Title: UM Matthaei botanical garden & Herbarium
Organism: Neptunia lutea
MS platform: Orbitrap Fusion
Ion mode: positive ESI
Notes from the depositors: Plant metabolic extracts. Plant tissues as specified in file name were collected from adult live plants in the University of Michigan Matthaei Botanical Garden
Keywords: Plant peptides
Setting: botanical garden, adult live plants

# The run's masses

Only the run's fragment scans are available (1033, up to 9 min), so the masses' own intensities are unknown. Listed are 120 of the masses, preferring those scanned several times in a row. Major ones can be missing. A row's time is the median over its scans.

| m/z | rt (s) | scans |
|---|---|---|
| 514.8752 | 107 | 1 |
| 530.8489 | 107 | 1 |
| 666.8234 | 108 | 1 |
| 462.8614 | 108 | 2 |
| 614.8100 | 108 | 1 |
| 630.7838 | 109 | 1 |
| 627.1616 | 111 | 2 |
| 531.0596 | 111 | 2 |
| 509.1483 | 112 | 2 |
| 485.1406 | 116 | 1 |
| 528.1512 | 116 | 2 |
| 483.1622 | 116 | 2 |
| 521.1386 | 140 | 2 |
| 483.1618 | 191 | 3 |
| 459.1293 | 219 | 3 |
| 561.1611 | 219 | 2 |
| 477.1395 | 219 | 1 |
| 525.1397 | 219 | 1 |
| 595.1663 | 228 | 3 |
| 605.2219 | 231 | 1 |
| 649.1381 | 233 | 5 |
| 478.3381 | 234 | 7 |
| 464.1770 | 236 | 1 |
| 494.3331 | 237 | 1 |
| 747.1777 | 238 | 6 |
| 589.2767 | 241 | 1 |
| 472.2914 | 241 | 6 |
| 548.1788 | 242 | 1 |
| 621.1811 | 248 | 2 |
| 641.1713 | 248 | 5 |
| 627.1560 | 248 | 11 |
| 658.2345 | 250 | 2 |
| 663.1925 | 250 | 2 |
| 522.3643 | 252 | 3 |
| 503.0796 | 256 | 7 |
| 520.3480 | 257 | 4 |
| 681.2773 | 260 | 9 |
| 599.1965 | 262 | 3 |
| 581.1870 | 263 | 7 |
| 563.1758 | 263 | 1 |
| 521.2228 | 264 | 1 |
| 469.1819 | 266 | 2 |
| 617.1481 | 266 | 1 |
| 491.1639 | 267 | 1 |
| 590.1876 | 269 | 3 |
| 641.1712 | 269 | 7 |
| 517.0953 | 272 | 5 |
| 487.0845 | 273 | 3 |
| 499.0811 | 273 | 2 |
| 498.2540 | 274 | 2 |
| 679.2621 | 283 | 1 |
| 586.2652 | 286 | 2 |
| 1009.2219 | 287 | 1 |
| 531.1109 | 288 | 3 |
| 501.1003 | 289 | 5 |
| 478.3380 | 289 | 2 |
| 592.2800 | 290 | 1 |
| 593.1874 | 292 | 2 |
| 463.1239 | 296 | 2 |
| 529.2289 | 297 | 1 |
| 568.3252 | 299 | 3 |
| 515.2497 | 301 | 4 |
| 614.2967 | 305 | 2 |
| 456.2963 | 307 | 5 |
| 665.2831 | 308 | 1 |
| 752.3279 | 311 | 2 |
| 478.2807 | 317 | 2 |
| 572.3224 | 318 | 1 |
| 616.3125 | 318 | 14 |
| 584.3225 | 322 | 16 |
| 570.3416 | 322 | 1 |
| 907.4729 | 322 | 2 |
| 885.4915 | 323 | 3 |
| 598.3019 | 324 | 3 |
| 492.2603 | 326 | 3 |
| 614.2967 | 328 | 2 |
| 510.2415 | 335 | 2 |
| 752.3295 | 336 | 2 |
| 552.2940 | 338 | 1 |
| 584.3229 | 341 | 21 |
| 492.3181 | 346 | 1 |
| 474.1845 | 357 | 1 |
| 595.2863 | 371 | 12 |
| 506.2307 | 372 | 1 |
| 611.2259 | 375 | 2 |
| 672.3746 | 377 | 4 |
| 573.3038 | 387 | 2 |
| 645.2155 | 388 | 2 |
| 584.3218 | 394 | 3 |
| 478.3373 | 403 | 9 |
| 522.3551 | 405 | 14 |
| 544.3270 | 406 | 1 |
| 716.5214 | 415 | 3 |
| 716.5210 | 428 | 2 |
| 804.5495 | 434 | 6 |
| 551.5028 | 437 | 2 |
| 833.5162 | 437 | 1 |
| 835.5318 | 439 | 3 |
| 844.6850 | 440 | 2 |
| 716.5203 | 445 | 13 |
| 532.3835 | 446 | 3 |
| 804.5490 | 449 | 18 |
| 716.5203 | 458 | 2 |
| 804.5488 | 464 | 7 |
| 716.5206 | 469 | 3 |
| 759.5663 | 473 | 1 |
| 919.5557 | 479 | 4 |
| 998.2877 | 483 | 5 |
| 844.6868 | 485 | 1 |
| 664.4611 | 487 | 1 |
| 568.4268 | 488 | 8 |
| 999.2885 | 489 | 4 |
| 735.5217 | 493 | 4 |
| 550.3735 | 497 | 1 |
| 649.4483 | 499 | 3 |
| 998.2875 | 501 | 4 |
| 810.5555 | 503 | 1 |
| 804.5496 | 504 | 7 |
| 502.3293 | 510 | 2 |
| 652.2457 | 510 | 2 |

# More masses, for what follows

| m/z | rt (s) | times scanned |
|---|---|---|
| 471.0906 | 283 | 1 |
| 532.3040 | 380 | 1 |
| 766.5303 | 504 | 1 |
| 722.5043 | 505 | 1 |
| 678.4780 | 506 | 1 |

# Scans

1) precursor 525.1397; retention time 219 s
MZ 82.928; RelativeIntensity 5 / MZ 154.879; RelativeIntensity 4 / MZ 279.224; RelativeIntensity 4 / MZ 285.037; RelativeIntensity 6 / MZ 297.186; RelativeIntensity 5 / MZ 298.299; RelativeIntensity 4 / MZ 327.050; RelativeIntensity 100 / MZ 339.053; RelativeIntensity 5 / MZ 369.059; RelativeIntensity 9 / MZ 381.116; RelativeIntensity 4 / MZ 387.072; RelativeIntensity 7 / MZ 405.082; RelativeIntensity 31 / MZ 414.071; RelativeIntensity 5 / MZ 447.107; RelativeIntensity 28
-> [M+H]+ of C27H24O11; best candidate, uncertain: O=c1c2cc(O)c(O)cc2oc2cc(O)c(C3OC(CO)C(O)C(O)C3OC=Cc3ccccc3)c(O)c12. Confidence 0.66. Class: Benzopyrans.
Peaks:
- 447.107: C25H19O8+ loss of C2H6O3
- 405.082: C19H17O10+ loss of C8H8O
- 387.072: C19H15O9+ loss of C8H10O2
- 369.059: C19H13O8+ loss of C8H12O3
- 327.050: C17H11O7+ loss of C10H14O4
Candidates for C27H24O11 [M+H]+, with the chance of each:
- O=c1c2cc(O)c(O)cc2oc2cc(O)c(C3OC(CO)C(O)C(O)C3OC=Cc3ccccc3)c(O)c12 (66%)
- something else (34%)

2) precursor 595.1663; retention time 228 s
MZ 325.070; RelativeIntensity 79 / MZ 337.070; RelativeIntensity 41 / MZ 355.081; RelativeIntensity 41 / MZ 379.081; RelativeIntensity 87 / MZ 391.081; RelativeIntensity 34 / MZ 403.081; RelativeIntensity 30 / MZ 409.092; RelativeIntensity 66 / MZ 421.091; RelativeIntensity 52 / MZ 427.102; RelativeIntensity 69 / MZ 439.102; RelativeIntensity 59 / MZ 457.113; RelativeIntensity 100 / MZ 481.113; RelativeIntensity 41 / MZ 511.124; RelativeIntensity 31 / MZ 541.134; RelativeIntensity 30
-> Neutral formula C27H30O15 ([M+H]+); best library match Vicenin 2, SMILES O=c1cc(-c2ccc(O)cc2)oc2c(C3OC(CO)C(O)C(O)C3O)c(O)c(C3OC(CO)C(O)C(O)C3O)c(O)c12. Isomers are not excluded. Class: Phenylpropanoids and polyketides / Flavonoids.
Peaks:
- 541.134: C27H25O12+ loss of 3 H2O
- 511.124: C26H23O11+
- 481.113: C25H21O10+
- 457.113: C23H21O10+ loss of C4H10O5
- 427.102: C22H19O9+ loss of C5H12O6
- 355.081: C19H15O7+
- 337.070: C19H13O6+
- 325.070: C18H13O6+

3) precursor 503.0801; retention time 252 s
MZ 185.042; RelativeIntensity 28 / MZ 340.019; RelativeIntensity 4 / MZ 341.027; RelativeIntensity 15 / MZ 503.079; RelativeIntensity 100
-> [M+Na]+ of C21H20O13; a weak lead is Myricetin-3-O-galactoside, O=c1c(OC2OC(CO)C(O)C(O)C2O)c(-c2cc(O)c(O)c(O)c2)oc2cc(O)cc(O)c12 or something close to it. Confidence 0.65. Class: Flavonoids.
Peaks:
- 503.079: C21H20NaO13+ precursor
- 341.027: C15H10NaO8+ loss of C6H10O5
- 340.019: C15H9NaO8+•
- 185.042: C6H10NaO5+

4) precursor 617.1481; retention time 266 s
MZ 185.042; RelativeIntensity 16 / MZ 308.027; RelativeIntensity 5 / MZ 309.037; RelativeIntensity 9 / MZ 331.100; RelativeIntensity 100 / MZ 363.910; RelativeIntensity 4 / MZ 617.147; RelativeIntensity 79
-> Likely kaempferol-3-O-rutinoside, CC1OC(OCC2OC(Oc3c(-c4ccc(O)cc4)oc4cc(O)cc(O)c4c3=O)C(O)C(O)C2O)C(O)C(O)C1O or a close isomer (C27H30O15, [M+Na]+). Confidence 0.82. Class: Flavonoids.
Peaks:
- 617.147: C27H30NaO15+ precursor
- 331.100: C12H20NaO9+
- 309.037: C15H10NaO6+
- 185.042: C6H10NaO5+

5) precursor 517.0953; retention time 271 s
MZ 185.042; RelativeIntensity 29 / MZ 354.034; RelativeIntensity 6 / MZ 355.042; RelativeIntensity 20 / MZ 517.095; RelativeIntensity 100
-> [M+Na]+ of C22H22O13; a weak lead is Laricitrin 3-O-glucoside, COc1cc(-c2oc3cc(O)cc(O)c3c(=O)c2OC2OC(CO)C(O)C(O)C2O)cc(O)c1O or something close to it. Confidence 0.51. Class: Flavonoids.
Peaks:
- 517.095: C22H22NaO13+ precursor
- 355.042: C16H12NaO8+ loss of C6H10O5
- 354.034: C16H11NaO8+•
- 185.042: C6H10NaO5+
Candidates for C22H22O13 [M+Na]+, with the chance of each:
- Laricitrin 3-O-glucoside, COc1cc(-c2oc3cc(O)cc(O)c3c(=O)c2OC2OC(CO)C(O)C(O)C2O)cc(O)c1O (11%)
- COc1c(O)cc2oc(-c3ccc(O)c(O)c3)c(OC3OC(CO)C(O)C(O)C3O)c(=O)c2c1O (3%)
- something else (86%)

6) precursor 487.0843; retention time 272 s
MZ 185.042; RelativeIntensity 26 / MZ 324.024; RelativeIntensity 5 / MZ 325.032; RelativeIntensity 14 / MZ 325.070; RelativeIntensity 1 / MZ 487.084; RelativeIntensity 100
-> [M+Na]+ of C21H20O12; a weak lead is Hyperoside, O=c1c(OC2OC(CO)C(O)C(O)C2O)c(-c2ccc(O)c(O)c2)oc2cc(O)cc(O)c12 or something close to it. Confidence 0.65. Class: Flavonoids.
Peaks:
- 487.084: C21H20NaO12+ precursor
- 325.032: C15H10NaO7+ loss of C6H10O5
- 324.024: C15H9NaO7+•
- 185.042: C6H10NaO5+

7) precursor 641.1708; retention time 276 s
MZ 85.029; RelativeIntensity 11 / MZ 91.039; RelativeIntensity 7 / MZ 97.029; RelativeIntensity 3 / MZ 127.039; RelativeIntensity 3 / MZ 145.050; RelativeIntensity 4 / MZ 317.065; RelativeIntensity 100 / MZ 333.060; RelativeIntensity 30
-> C28H32O17, [M+H]+: RH-Mpap or an isomer (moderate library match). COc1cc(O)c2c(=O)c(OC3OC(CO)C(O)C(O)C3OC3OC(CO)C(O)C(O)C3O)c(-c3ccc(O)c(O)c3)oc2c1. Compound class: Flavonoids.
Peaks:
- 317.065: C16H13O7+
- 127.039: C6H7O3+
- 97.029: C5H5O2+
- 91.039: C3H7O3+
- 85.029: C4H5O2+

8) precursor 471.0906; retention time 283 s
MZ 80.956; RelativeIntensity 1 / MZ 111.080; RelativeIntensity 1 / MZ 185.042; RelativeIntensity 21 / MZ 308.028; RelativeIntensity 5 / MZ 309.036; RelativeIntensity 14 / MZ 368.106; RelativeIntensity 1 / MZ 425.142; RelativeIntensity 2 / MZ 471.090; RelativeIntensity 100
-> Likely Kaempferol-3-O-glucoside, O=c1c(OC2OC(CO)C(O)C(O)C2O)c(-c2ccc(O)cc2)oc2cc(O)cc(O)c12 or a close isomer (C21H20O11, [M+Na]+). Confidence 0.81. Class: Flavonoids.
Peaks:
- 471.090: C21H20NaO11+ precursor
- 309.036: C15H10NaO6+ loss of C6H10O5
- 308.028: C15H9NaO6+•
- 185.042: C6H10NaO5+
- 111.080: C7H11O+

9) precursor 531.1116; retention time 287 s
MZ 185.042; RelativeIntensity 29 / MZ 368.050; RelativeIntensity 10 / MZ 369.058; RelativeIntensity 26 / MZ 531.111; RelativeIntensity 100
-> Likely Syringetin-3-O-glucoside, COc1cc(-c2oc3cc(O)cc(O)c3c(=O)c2OC2OC(CO)C(O)C(O)C2O)cc(OC)c1O or a close isomer (C23H24O13, [M+Na]+). Confidence 0.83. Class: Flavonoids.
Peaks:
- 531.111: C23H24NaO13+ precursor
- 369.058: C17H14NaO8+ loss of C6H10O5
- 368.050: C17H13NaO8+•
- 185.042: C6H10NaO5+
Candidates for C23H24O13 [M+Na]+, with the chance of each:
- Syringetin-3-O-glucoside, COc1cc(-c2oc3cc(O)cc(O)c3c(=O)c2OC2OC(CO)C(O)C(O)C2O)cc(OC)c1O (8%)
- eupatolitin 3-glucoside, COc1cc2oc(-c3ccc(O)c(O)c3)c(OC3OC(CO)C(O)C(O)C3O)c(=O)c2c(O)c1OC (4%)
- something else (88%)

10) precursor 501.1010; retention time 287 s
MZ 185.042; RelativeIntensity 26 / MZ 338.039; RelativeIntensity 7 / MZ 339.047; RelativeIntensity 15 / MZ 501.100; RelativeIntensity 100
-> [M+Na]+ of C22H22O12; a weak lead is Isorhamnetin-3-O-glucoside, COc1cc(-c2oc3cc(O)cc(O)c3c(=O)c2OC2OC(CO)C(O)C(O)C2O)ccc1O or something close to it. Confidence 0.65. Class: Flavonoids.
Peaks:
- 501.100: C22H22NaO12+ precursor
- 339.047: C16H12NaO7+ loss of C6H10O5
- 338.039: C16H11NaO7+•
- 185.042: C6H10NaO5+

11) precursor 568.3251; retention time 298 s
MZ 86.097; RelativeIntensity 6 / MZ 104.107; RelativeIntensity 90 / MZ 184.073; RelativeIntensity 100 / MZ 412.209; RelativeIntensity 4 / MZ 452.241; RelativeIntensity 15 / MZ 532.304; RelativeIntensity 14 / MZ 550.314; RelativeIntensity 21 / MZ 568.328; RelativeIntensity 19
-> A weak lead: PC 18:1;O2, C26H50NO10P, [M+H]+. Confidence 0.81.
Peaks:
- 568.328: C26H51NO10P+ precursor
- 550.314: C26H49NO9P+ loss of H2O
- 532.304: C26H47NO8P+ loss of 2 H2O
- 452.241: C20H39NO8P+ loss of C6H12O2
- 184.073: C5H15NO4P+
- 104.107: C5H14NO+
- 86.097: C5H12N+

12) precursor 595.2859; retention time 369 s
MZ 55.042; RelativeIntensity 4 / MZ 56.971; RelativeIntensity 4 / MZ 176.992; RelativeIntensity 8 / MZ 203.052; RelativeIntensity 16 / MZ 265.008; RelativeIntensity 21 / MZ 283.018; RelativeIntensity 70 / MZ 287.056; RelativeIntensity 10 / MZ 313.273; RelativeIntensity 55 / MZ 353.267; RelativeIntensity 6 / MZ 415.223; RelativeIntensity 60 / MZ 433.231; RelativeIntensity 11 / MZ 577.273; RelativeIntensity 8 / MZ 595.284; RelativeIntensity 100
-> Probably LPI 16:0, C25H49O12P, as [M+Na]+. Confidence 0.83.
Peaks:
- 595.284: C25H49NaO12P+ precursor
- 577.273: C25H47NaO11P+ loss of H2O
- 433.231: C19H39NaO7P+ loss of C6H10O5
- 415.223: C19H37NaO6P+ loss of C6H12O6
- 353.267: C19H38NaO4+
- 313.273: C19H37O3+
- 283.018: C6H13NaO9P+
- 265.008: C6H11NaO8P+
- 203.052: C6H12NaO6+
- 176.992: C3H7NaO5P+

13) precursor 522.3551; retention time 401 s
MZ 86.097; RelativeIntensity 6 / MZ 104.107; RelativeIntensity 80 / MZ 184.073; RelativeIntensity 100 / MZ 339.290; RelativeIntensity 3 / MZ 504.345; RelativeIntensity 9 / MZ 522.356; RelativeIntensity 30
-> [M+H]+ of LPC 18:1, C26H52NO7P (rule-based lipid annotation). Double-bond position and branching are not determined.
Peaks:
- 522.356: C26H53NO7P+ precursor
- 504.345: C26H51NO6P+ loss of H2O
- 184.073: C5H15NO4P+
- 104.107: C5H14NO+
- 86.097: C5H12N+

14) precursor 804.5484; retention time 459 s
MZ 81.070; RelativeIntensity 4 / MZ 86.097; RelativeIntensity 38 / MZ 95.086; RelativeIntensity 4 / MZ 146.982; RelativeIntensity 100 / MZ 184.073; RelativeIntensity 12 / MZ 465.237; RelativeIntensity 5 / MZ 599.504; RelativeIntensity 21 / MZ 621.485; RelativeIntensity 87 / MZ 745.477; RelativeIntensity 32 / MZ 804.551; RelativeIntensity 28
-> A weak lead: PC 36:4, C44H80NO8P, [M+Na]+. Confidence 0.59.
Peaks:
- 804.551: C44H80NNaO8P+ precursor
- 745.477: C41H71NaO8P+ loss of C3H9N
- 465.237: C23H39NaO6P+
- 146.982: C2H5NaO4P+
- 95.086: C7H11+
- 86.097: C5H12N+
- 81.070: C6H9+

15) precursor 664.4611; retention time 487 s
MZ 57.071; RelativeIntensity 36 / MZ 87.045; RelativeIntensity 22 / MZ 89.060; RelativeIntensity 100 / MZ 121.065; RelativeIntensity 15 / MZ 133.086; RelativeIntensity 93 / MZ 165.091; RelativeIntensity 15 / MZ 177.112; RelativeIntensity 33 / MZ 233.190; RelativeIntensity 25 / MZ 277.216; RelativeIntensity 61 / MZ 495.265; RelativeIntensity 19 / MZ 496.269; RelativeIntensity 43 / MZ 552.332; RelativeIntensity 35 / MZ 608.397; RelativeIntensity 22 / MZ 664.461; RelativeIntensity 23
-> [M+NH4]+ of C34H62O11; best candidate, uncertain: Oxtoxynol-10, CC(C)(C)CC(C)(C)c1ccc(OCCOCCOCCOCCOCCOCCOCCOCCOCCOCCO)cc1. Confidence 0.52.
Peaks:
- 664.461: C34H66NO11+ precursor
- 277.216: C18H29O2+
- 233.190: C16H25O+
- 177.112: C8H17O4+
- 165.091: C10H13O2+
- 133.086: C6H13O3+
- 121.065: C8H9O+
- 89.060: C4H9O2+
- 87.045: C4H7O2+
- 57.071: C4H9+
Candidates for C34H62O11 [M+NH4]+, with the chance of each:
- Oxtoxynol-10, CC(C)(C)CC(C)(C)c1ccc(OCCOCCOCCOCCOCCOCCOCCOCCOCCOCCO)cc1 (52%)
- CCCCCCCCc1ccccc1OCCOCCOCCOCCOCCOCCOCCOCCOCCOCCO (3%)
- CCCCCC(C)(C)c1ccc(OCCOCCOCCOCCOCCOCCOCCOCCOCCOCCO)cc1 (3%)
- something else (42%)

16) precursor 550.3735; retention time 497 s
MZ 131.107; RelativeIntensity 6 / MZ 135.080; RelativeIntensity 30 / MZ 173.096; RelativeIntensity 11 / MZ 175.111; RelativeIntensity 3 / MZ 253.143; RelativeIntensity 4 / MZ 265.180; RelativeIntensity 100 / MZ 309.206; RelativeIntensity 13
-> [M+NH4]+ of C31H48O7; best candidate, uncertain: CCCCOCCOCC(O)COc1ccc(C(C)(C)c2ccc(OCC(O)COCCCC)cc2)cc1. Confidence 0.65. Class: Benzene and substituted derivatives.
Peaks:
- 309.206: C18H29O4+
- 265.180: C16H25O3+
- 253.143: C14H21O4+
- 173.096: C12H13O+
- 135.080: C9H11O+
- 131.107: C7H15O2+
Candidates for C31H48O7 [M+NH4]+, with the chance of each:
- CCCCOCCOCC(O)COc1ccc(C(C)(C)c2ccc(OCC(O)COCCCC)cc2)cc1 (65%)
- CC(C)COCCOCC(O)COc1ccc(C(C)(C)c2ccc(OCC(O)COCC(C)C)cc2)cc1 (in silico) (3%)
- something else (32%)

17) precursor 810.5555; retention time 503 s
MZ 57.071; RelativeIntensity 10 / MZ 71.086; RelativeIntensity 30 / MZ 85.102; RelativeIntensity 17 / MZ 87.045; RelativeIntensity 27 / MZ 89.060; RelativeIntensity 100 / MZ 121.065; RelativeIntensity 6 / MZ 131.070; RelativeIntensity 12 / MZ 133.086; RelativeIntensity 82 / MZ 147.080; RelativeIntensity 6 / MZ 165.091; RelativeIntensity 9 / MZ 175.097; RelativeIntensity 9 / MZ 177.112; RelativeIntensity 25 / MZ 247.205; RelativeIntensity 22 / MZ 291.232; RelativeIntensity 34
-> [M+NH4]+ of C41H76O14; a weak lead is CCCCCCCCCc1ccc(OCCOCCOCCOCCOCCOCCOCCOCCOCCOCCOCCOCCOCCO)cc1 or something close to it. Confidence 0.52.
Peaks:
- 291.232: C19H31O2+
- 247.205: C17H27O+
- 177.112: C8H17O4+
- 175.097: C8H15O4+
- 165.091: C10H13O2+
- 147.080: C10H11O+
- 133.086: C6H13O3+
- 131.070: C6H11O3+
- 121.065: C8H9O+
- 89.060: C4H9O2+
- 87.045: C4H7O2+
- 85.102: C6H13+
- 71.086: C5H11+
- 57.071: C4H9+
Candidates for C41H76O14 [M+NH4]+, with the chance of each:
- CCCCCCCCCc1ccc(OCCOCCOCCOCCOCCOCCOCCOCCOCCOCCOCCOCCOCCO)cc1 (23%)
- CCCCCCC(C)(C)c1ccc(OCCOCCOCCOCCOCCOCCOCCOCCOCCOCCOCCOCCOCCO)cc1 (5%)
- CCC(C)CCC(CC)c1ccc(OCCOCCOCCOCCOCCOCCOCCOCCOCCOCCOCCOCCOCCO)cc1 (5%)
- CCCCCC(C)(CC)c1ccc(OCCOCCOCCOCCOCCOCCOCCOCCOCCOCCOCCOCCOCCO)cc1 (3%)
- something else (64%)

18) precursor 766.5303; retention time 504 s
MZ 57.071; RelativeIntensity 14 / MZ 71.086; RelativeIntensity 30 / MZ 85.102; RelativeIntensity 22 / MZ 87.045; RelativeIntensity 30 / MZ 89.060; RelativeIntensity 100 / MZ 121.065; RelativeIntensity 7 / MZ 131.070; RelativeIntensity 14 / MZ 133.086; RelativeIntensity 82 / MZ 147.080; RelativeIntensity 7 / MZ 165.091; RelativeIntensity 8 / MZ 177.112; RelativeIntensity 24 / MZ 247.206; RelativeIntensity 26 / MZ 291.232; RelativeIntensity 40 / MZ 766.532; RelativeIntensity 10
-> [M+NH4]+ of C39H72O13; a weak lead is CCCCCCCCCc1ccc(OCCOCCOCCOCCOCCOCCOCCOCCOCCOCCOCCOCCO)cc1 or something close to it. Confidence 0.52.
Peaks:
- 766.532: C39H76NO13+ precursor
- 291.232: C19H31O2+
- 247.206: C17H27O+
- 177.112: C8H17O4+
- 165.091: C10H13O2+
- 147.080: C10H11O+
- 133.086: C6H13O3+
- 131.070: C6H11O3+
- 121.065: C8H9O+
- 89.060: C4H9O2+
- 87.045: C4H7O2+
- 85.102: C6H13+
- 71.086: C5H11+
- 57.071: C4H9+
Candidates for C39H72O13 [M+NH4]+, with the chance of each:
- CCCCCCCCCc1ccc(OCCOCCOCCOCCOCCOCCOCCOCCOCCOCCOCCOCCO)cc1 (33%)
- CCCCCCC(C)(C)c1ccc(OCCOCCOCCOCCOCCOCCOCCOCCOCCOCCOCCOCCO)cc1 (4%)
- something else (63%)

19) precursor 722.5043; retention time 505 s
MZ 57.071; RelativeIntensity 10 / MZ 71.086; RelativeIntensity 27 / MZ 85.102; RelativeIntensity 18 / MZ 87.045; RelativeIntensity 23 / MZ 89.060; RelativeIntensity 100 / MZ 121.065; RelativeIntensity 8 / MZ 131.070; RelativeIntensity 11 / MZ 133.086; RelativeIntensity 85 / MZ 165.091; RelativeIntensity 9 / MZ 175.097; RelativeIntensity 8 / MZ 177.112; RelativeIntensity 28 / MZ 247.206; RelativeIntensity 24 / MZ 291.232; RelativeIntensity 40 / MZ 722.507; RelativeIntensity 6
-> [M+NH4]+ of C37H68O12; a weak lead is CCCCCCCCCc1ccc(OCCOCCOCCOCCOCCOCCOCCOCCOCCOCCOCCO)cc1 or something close to it. Confidence 0.52. Class: Phenol ethers.
Peaks:
- 722.507: C37H72NO12+ precursor
- 291.232: C19H31O2+
- 247.206: C17H27O+
- 177.112: C8H17O4+
- 175.097: C8H15O4+
- 165.091: C10H13O2+
- 133.086: C6H13O3+
- 131.070: C6H11O3+
- 121.065: C8H9O+
- 89.060: C4H9O2+
- 87.045: C4H7O2+
- 85.102: C6H13+
- 71.086: C5H11+
- 57.071: C4H9+
Candidates for C37H68O12 [M+NH4]+, with the chance of each:
- CCCCCCCCCc1ccc(OCCOCCOCCOCCOCCOCCOCCOCCOCCOCCOCCO)cc1 (37%)
- CCCCCCC(C)(C)c1ccc(OCCOCCOCCOCCOCCOCCOCCOCCOCCOCCOCCO)cc1 (11%)
- CCC(C)CCC(CC)c1ccc(OCCOCCOCCOCCOCCOCCOCCOCCOCCOCCOCCO)cc1 (6%)
- something else (46%)

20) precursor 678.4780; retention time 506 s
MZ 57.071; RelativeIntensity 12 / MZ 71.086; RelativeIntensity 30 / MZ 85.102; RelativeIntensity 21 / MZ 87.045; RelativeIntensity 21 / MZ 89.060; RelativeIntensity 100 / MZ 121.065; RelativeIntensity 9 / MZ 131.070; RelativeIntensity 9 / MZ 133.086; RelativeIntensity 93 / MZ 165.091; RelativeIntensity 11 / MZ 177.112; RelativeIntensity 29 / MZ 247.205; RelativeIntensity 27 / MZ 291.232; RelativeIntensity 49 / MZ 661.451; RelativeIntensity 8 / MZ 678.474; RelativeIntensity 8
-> [M+NH4]+ of C35H64O11; a weak lead is CCCCCCCCCc1ccc(OCCOCCOCCOCCOCCOCCOCCOCCOCCOCCO)cc1 or something close to it. Confidence 0.52. Class: Phenol ethers.
Peaks:
- 678.474: C35H68NO11+ precursor
- 661.451: C35H65O11+ loss of NH3
- 291.232: C19H31O2+
- 247.205: C17H27O+
- 177.112: C8H17O4+
- 165.091: C10H13O2+
- 133.086: C6H13O3+
- 131.070: C6H11O3+
- 121.065: C8H9O+
- 89.060: C4H9O2+
- 87.045: C4H7O2+
- 85.102: C6H13+
- 71.086: C5H11+
- 57.071: C4H9+
Candidates for C35H64O11 [M+NH4]+, with the chance of each:
- CCCCCCCCCc1ccc(OCCOCCOCCOCCOCCOCCOCCOCCOCCOCCO)cc1 (18%)
- CCCCCCC(C)(C)c1ccc(OCCOCCOCCOCCOCCOCCOCCOCCOCCOCCO)cc1 (14%)
- CC(C)CC(C)CC(C)c1ccc(OCCOCCOCCOCCOCCOCCOCCOCCOCCOCCO)cc1 (6%)
- something else (62%)

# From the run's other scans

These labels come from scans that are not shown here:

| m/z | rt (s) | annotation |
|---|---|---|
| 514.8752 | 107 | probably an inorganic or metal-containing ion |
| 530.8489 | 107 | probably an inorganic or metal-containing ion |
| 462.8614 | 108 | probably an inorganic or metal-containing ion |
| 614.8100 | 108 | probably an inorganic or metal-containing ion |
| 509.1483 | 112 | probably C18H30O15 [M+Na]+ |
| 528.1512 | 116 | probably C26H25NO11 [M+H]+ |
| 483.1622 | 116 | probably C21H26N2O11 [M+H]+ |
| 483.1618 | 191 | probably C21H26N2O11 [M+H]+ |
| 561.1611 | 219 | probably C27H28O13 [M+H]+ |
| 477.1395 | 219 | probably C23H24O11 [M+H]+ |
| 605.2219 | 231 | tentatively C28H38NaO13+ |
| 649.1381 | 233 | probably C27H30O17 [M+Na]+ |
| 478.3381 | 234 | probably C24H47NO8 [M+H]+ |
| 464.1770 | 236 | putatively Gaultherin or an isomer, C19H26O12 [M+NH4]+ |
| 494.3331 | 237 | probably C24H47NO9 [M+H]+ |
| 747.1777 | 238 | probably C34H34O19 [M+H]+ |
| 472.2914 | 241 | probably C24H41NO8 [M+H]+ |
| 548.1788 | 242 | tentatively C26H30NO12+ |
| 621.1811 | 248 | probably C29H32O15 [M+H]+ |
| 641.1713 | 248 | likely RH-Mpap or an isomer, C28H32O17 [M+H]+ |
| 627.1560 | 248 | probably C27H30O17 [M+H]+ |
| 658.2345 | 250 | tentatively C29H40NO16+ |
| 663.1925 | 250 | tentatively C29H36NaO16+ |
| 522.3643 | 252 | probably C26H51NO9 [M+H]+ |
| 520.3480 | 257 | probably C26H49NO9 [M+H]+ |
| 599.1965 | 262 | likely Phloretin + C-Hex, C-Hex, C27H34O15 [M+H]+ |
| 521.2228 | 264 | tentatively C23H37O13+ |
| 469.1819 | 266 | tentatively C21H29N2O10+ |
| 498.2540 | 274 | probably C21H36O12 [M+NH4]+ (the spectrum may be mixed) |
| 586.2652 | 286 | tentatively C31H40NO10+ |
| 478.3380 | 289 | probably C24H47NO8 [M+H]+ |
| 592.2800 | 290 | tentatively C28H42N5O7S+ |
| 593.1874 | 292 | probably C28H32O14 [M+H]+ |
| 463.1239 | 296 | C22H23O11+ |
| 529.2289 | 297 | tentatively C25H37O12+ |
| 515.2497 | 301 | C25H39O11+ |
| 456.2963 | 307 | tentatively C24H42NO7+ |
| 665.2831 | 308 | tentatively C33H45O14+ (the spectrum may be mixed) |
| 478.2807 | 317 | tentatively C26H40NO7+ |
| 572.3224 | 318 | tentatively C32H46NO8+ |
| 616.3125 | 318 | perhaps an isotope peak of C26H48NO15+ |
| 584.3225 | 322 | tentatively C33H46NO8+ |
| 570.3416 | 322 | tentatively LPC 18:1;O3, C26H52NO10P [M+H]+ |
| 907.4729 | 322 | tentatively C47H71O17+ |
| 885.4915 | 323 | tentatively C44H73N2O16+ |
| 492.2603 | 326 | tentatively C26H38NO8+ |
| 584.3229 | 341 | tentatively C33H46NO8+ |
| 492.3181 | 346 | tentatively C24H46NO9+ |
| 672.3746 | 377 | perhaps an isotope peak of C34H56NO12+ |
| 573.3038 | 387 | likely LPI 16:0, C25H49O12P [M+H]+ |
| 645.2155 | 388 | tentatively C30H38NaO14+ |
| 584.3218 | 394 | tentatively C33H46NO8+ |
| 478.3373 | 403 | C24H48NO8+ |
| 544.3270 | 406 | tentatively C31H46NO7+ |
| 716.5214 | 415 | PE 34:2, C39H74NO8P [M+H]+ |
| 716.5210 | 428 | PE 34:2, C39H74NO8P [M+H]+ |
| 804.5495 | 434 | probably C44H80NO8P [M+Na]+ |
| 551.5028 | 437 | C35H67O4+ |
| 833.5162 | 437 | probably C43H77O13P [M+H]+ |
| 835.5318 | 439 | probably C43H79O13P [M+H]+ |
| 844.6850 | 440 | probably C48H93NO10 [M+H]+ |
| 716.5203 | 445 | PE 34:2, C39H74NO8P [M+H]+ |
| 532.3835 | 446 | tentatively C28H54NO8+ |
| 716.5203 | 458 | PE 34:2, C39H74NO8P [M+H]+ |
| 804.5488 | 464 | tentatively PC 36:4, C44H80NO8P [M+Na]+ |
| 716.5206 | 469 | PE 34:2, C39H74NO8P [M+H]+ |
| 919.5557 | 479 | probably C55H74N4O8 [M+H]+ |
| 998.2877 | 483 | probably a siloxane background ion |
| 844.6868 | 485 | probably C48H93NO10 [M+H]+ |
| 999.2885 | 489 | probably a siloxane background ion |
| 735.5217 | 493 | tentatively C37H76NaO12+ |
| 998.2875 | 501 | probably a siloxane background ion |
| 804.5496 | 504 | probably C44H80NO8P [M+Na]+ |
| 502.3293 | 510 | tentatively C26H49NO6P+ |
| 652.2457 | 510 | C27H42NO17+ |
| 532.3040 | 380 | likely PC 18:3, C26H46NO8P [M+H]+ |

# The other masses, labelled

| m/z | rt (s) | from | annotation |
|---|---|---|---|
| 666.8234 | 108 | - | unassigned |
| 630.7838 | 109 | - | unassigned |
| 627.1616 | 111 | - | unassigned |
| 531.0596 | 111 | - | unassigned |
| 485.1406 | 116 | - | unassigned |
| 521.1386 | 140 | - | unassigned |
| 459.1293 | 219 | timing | probably [M+H-H2O]+ of the molecule that gives 477.1395 (C23H24O11) |
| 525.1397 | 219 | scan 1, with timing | tentatively O=c1c2cc(O)c(O)cc2oc2cc(O)c(C3OC(CO)C(O)C(O)C3OC=Cc3ccccc3)c(O)c12, C27H24O11 [M+H]+, though it may just be [M+H-2H2O]+ of the molecule that gives 561.1611 (C27H28O13) |
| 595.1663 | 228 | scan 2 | putatively Vicenin 2, C27H30O15 [M+H]+ |
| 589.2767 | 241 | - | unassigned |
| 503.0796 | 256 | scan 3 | tentatively Myricetin-3-O-galactoside or an isomer, C21H20O13 [M+Na]+ |
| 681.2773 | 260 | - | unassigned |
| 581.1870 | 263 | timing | probably [M+H-H2O]+ of the molecule that gives 599.1965 (likely Phloretin + C-Hex, C-Hex) |
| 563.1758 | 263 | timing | probably [M+H-2H2O]+ of the molecule that gives 599.1965 (likely Phloretin + C-Hex, C-Hex) |
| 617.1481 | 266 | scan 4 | likely kaempferol-3-O-rutinoside or an isomer, C27H30O15 [M+Na]+ |
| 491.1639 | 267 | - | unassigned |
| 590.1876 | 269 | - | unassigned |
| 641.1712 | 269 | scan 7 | tentatively RH-Mpap or an isomer, C28H32O17 [M+H]+ |
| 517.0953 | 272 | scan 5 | tentatively Laricitrin 3-O-glucoside or an isomer, C22H22O13 [M+Na]+ |
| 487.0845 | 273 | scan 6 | tentatively Hyperoside or an isomer, C21H20O12 [M+Na]+ |
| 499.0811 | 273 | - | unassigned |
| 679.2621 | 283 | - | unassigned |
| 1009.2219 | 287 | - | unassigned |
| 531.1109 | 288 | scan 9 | likely Syringetin-3-O-glucoside or an isomer, C23H24O13 [M+Na]+ |
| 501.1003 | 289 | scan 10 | tentatively Isorhamnetin-3-O-glucoside or an isomer, C22H22O12 [M+Na]+ |
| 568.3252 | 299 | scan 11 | tentatively PC 18:1;O2, C26H50NO10P [M+H]+ |
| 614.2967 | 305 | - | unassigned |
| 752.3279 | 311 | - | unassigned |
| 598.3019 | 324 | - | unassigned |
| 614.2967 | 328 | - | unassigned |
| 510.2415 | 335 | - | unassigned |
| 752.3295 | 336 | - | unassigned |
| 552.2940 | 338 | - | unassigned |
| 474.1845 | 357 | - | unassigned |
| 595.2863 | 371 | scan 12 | likely LPI 16:0, C25H49O12P [M+Na]+ |
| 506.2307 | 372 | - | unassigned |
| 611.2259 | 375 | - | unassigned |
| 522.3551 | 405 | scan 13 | LPC 18:1, C26H52NO7P [M+H]+ |
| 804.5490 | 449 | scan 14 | tentatively PC 36:4, C44H80NO8P [M+Na]+ |
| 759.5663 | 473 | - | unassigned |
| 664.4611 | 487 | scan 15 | tentatively Oxtoxynol-10, C34H62O11 [M+NH4]+, usually a lab contaminant |
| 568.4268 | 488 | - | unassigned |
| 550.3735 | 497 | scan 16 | tentatively CCCCOCCOCC(O)COc1ccc(C(C)(C)c2ccc(OCC(O)COCCCC)cc2)cc1, C31H48O7 [M+NH4]+, usually a lab contaminant |
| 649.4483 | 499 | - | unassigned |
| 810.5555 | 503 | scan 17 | tentatively CCCCCCCCCc1ccc(OCCOCCOCCOCCOCCOCCOCCOCCOCCOCCOCCOCCOCCO)cc1 or an isomer, C41H76O14 [M+NH4]+, usually a lab contaminant |
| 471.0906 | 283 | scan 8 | likely Kaempferol-3-O-glucoside or an isomer, C21H20O11 [M+Na]+ |
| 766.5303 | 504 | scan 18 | tentatively CCCCCCCCCc1ccc(OCCOCCOCCOCCOCCOCCOCCOCCOCCOCCOCCOCCO)cc1 or an isomer, C39H72O13 [M+NH4]+, usually a lab contaminant |
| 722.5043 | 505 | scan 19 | tentatively CCCCCCCCCc1ccc(OCCOCCOCCOCCOCCOCCOCCOCCOCCOCCOCCO)cc1 or an isomer, C37H68O12 [M+NH4]+, usually a lab contaminant |
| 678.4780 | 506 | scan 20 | tentatively CCCCCCCCCc1ccc(OCCOCCOCCOCCOCCOCCOCCOCCOCCOCCO)cc1 or an isomer, C35H64O11 [M+NH4]+, usually a lab contaminant |

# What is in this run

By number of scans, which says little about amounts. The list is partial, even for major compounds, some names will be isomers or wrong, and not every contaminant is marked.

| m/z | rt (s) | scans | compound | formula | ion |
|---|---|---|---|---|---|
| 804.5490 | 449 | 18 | tentatively PC 36:4 | C44H80NO8P | [M+Na]+ |
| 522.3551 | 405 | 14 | LPC 18:1 | C26H52NO7P | [M+H]+ |
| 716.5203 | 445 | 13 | PE 34:2 | C39H74NO8P | [M+H]+ |
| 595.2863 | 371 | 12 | likely LPI 16:0 | C25H49O12P | [M+Na]+ |
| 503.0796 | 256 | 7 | tentatively Myricetin-3-O-galactoside or an isomer | C21H20O13 | [M+Na]+ |
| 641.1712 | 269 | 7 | tentatively RH-Mpap or an isomer | C28H32O17 | [M+H]+ |
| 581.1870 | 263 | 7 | likely Phloretin + C-Hex, C-Hex | C27H34O15 | probably [M+H-H2O]+ |
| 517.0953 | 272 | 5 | tentatively Laricitrin 3-O-glucoside or an isomer | C22H22O13 | [M+Na]+ |
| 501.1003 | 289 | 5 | tentatively Isorhamnetin-3-O-glucoside or an isomer | C22H22O12 | [M+Na]+ |
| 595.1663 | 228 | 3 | putatively Vicenin 2 | C27H30O15 | [M+H]+ |
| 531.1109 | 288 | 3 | likely Syringetin-3-O-glucoside or an isomer | C23H24O13 | [M+Na]+ |
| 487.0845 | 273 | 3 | tentatively Hyperoside or an isomer | C21H20O12 | [M+Na]+ |
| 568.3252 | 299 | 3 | tentatively PC 18:1;O2 | C26H50NO10P | [M+H]+ |
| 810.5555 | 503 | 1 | tentatively CCCCCCCCCc1ccc(OCCOCCOCCOCCOCCOCCOCCOCCOCCOCCOCCOCCOCCO)cc1 or an isomer, usually a lab contaminant | C41H76O14 | [M+NH4]+ |
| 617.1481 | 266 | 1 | likely kaempferol-3-O-rutinoside or an isomer | C27H30O15 | [M+Na]+ |
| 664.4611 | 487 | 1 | tentatively Oxtoxynol-10, usually a lab contaminant | C34H62O11 | [M+NH4]+ |
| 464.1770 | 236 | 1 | putatively Gaultherin or an isomer | C19H26O12 | [M+NH4]+ |
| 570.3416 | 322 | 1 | tentatively LPC 18:1;O3 | C26H52NO10P | [M+H]+ |
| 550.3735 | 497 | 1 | tentatively CCCCOCCOCC(O)COc1ccc(C(C)(C)c2ccc(OCC(O)COCCCC)cc2)cc1, usually a lab contaminant | C31H48O7 | [M+NH4]+ |
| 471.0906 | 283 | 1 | likely Kaempferol-3-O-glucoside or an isomer | C21H20O11 | [M+Na]+ |
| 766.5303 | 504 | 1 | tentatively CCCCCCCCCc1ccc(OCCOCCOCCOCCOCCOCCOCCOCCOCCOCCOCCOCCO)cc1 or an isomer, usually a lab contaminant | C39H72O13 | [M+NH4]+ |
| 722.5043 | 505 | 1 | tentatively CCCCCCCCCc1ccc(OCCOCCOCCOCCOCCOCCOCCOCCOCCOCCOCCO)cc1 or an isomer, usually a lab contaminant | C37H68O12 | [M+NH4]+ |
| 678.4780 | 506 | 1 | tentatively CCCCCCCCCc1ccc(OCCOCCOCCOCCOCCOCCOCCOCCOCCOCCO)cc1 or an isomer, usually a lab contaminant | C35H64O11 | [M+NH4]+ |
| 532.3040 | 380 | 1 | likely PC 18:3 | C26H46NO8P | [M+H]+ |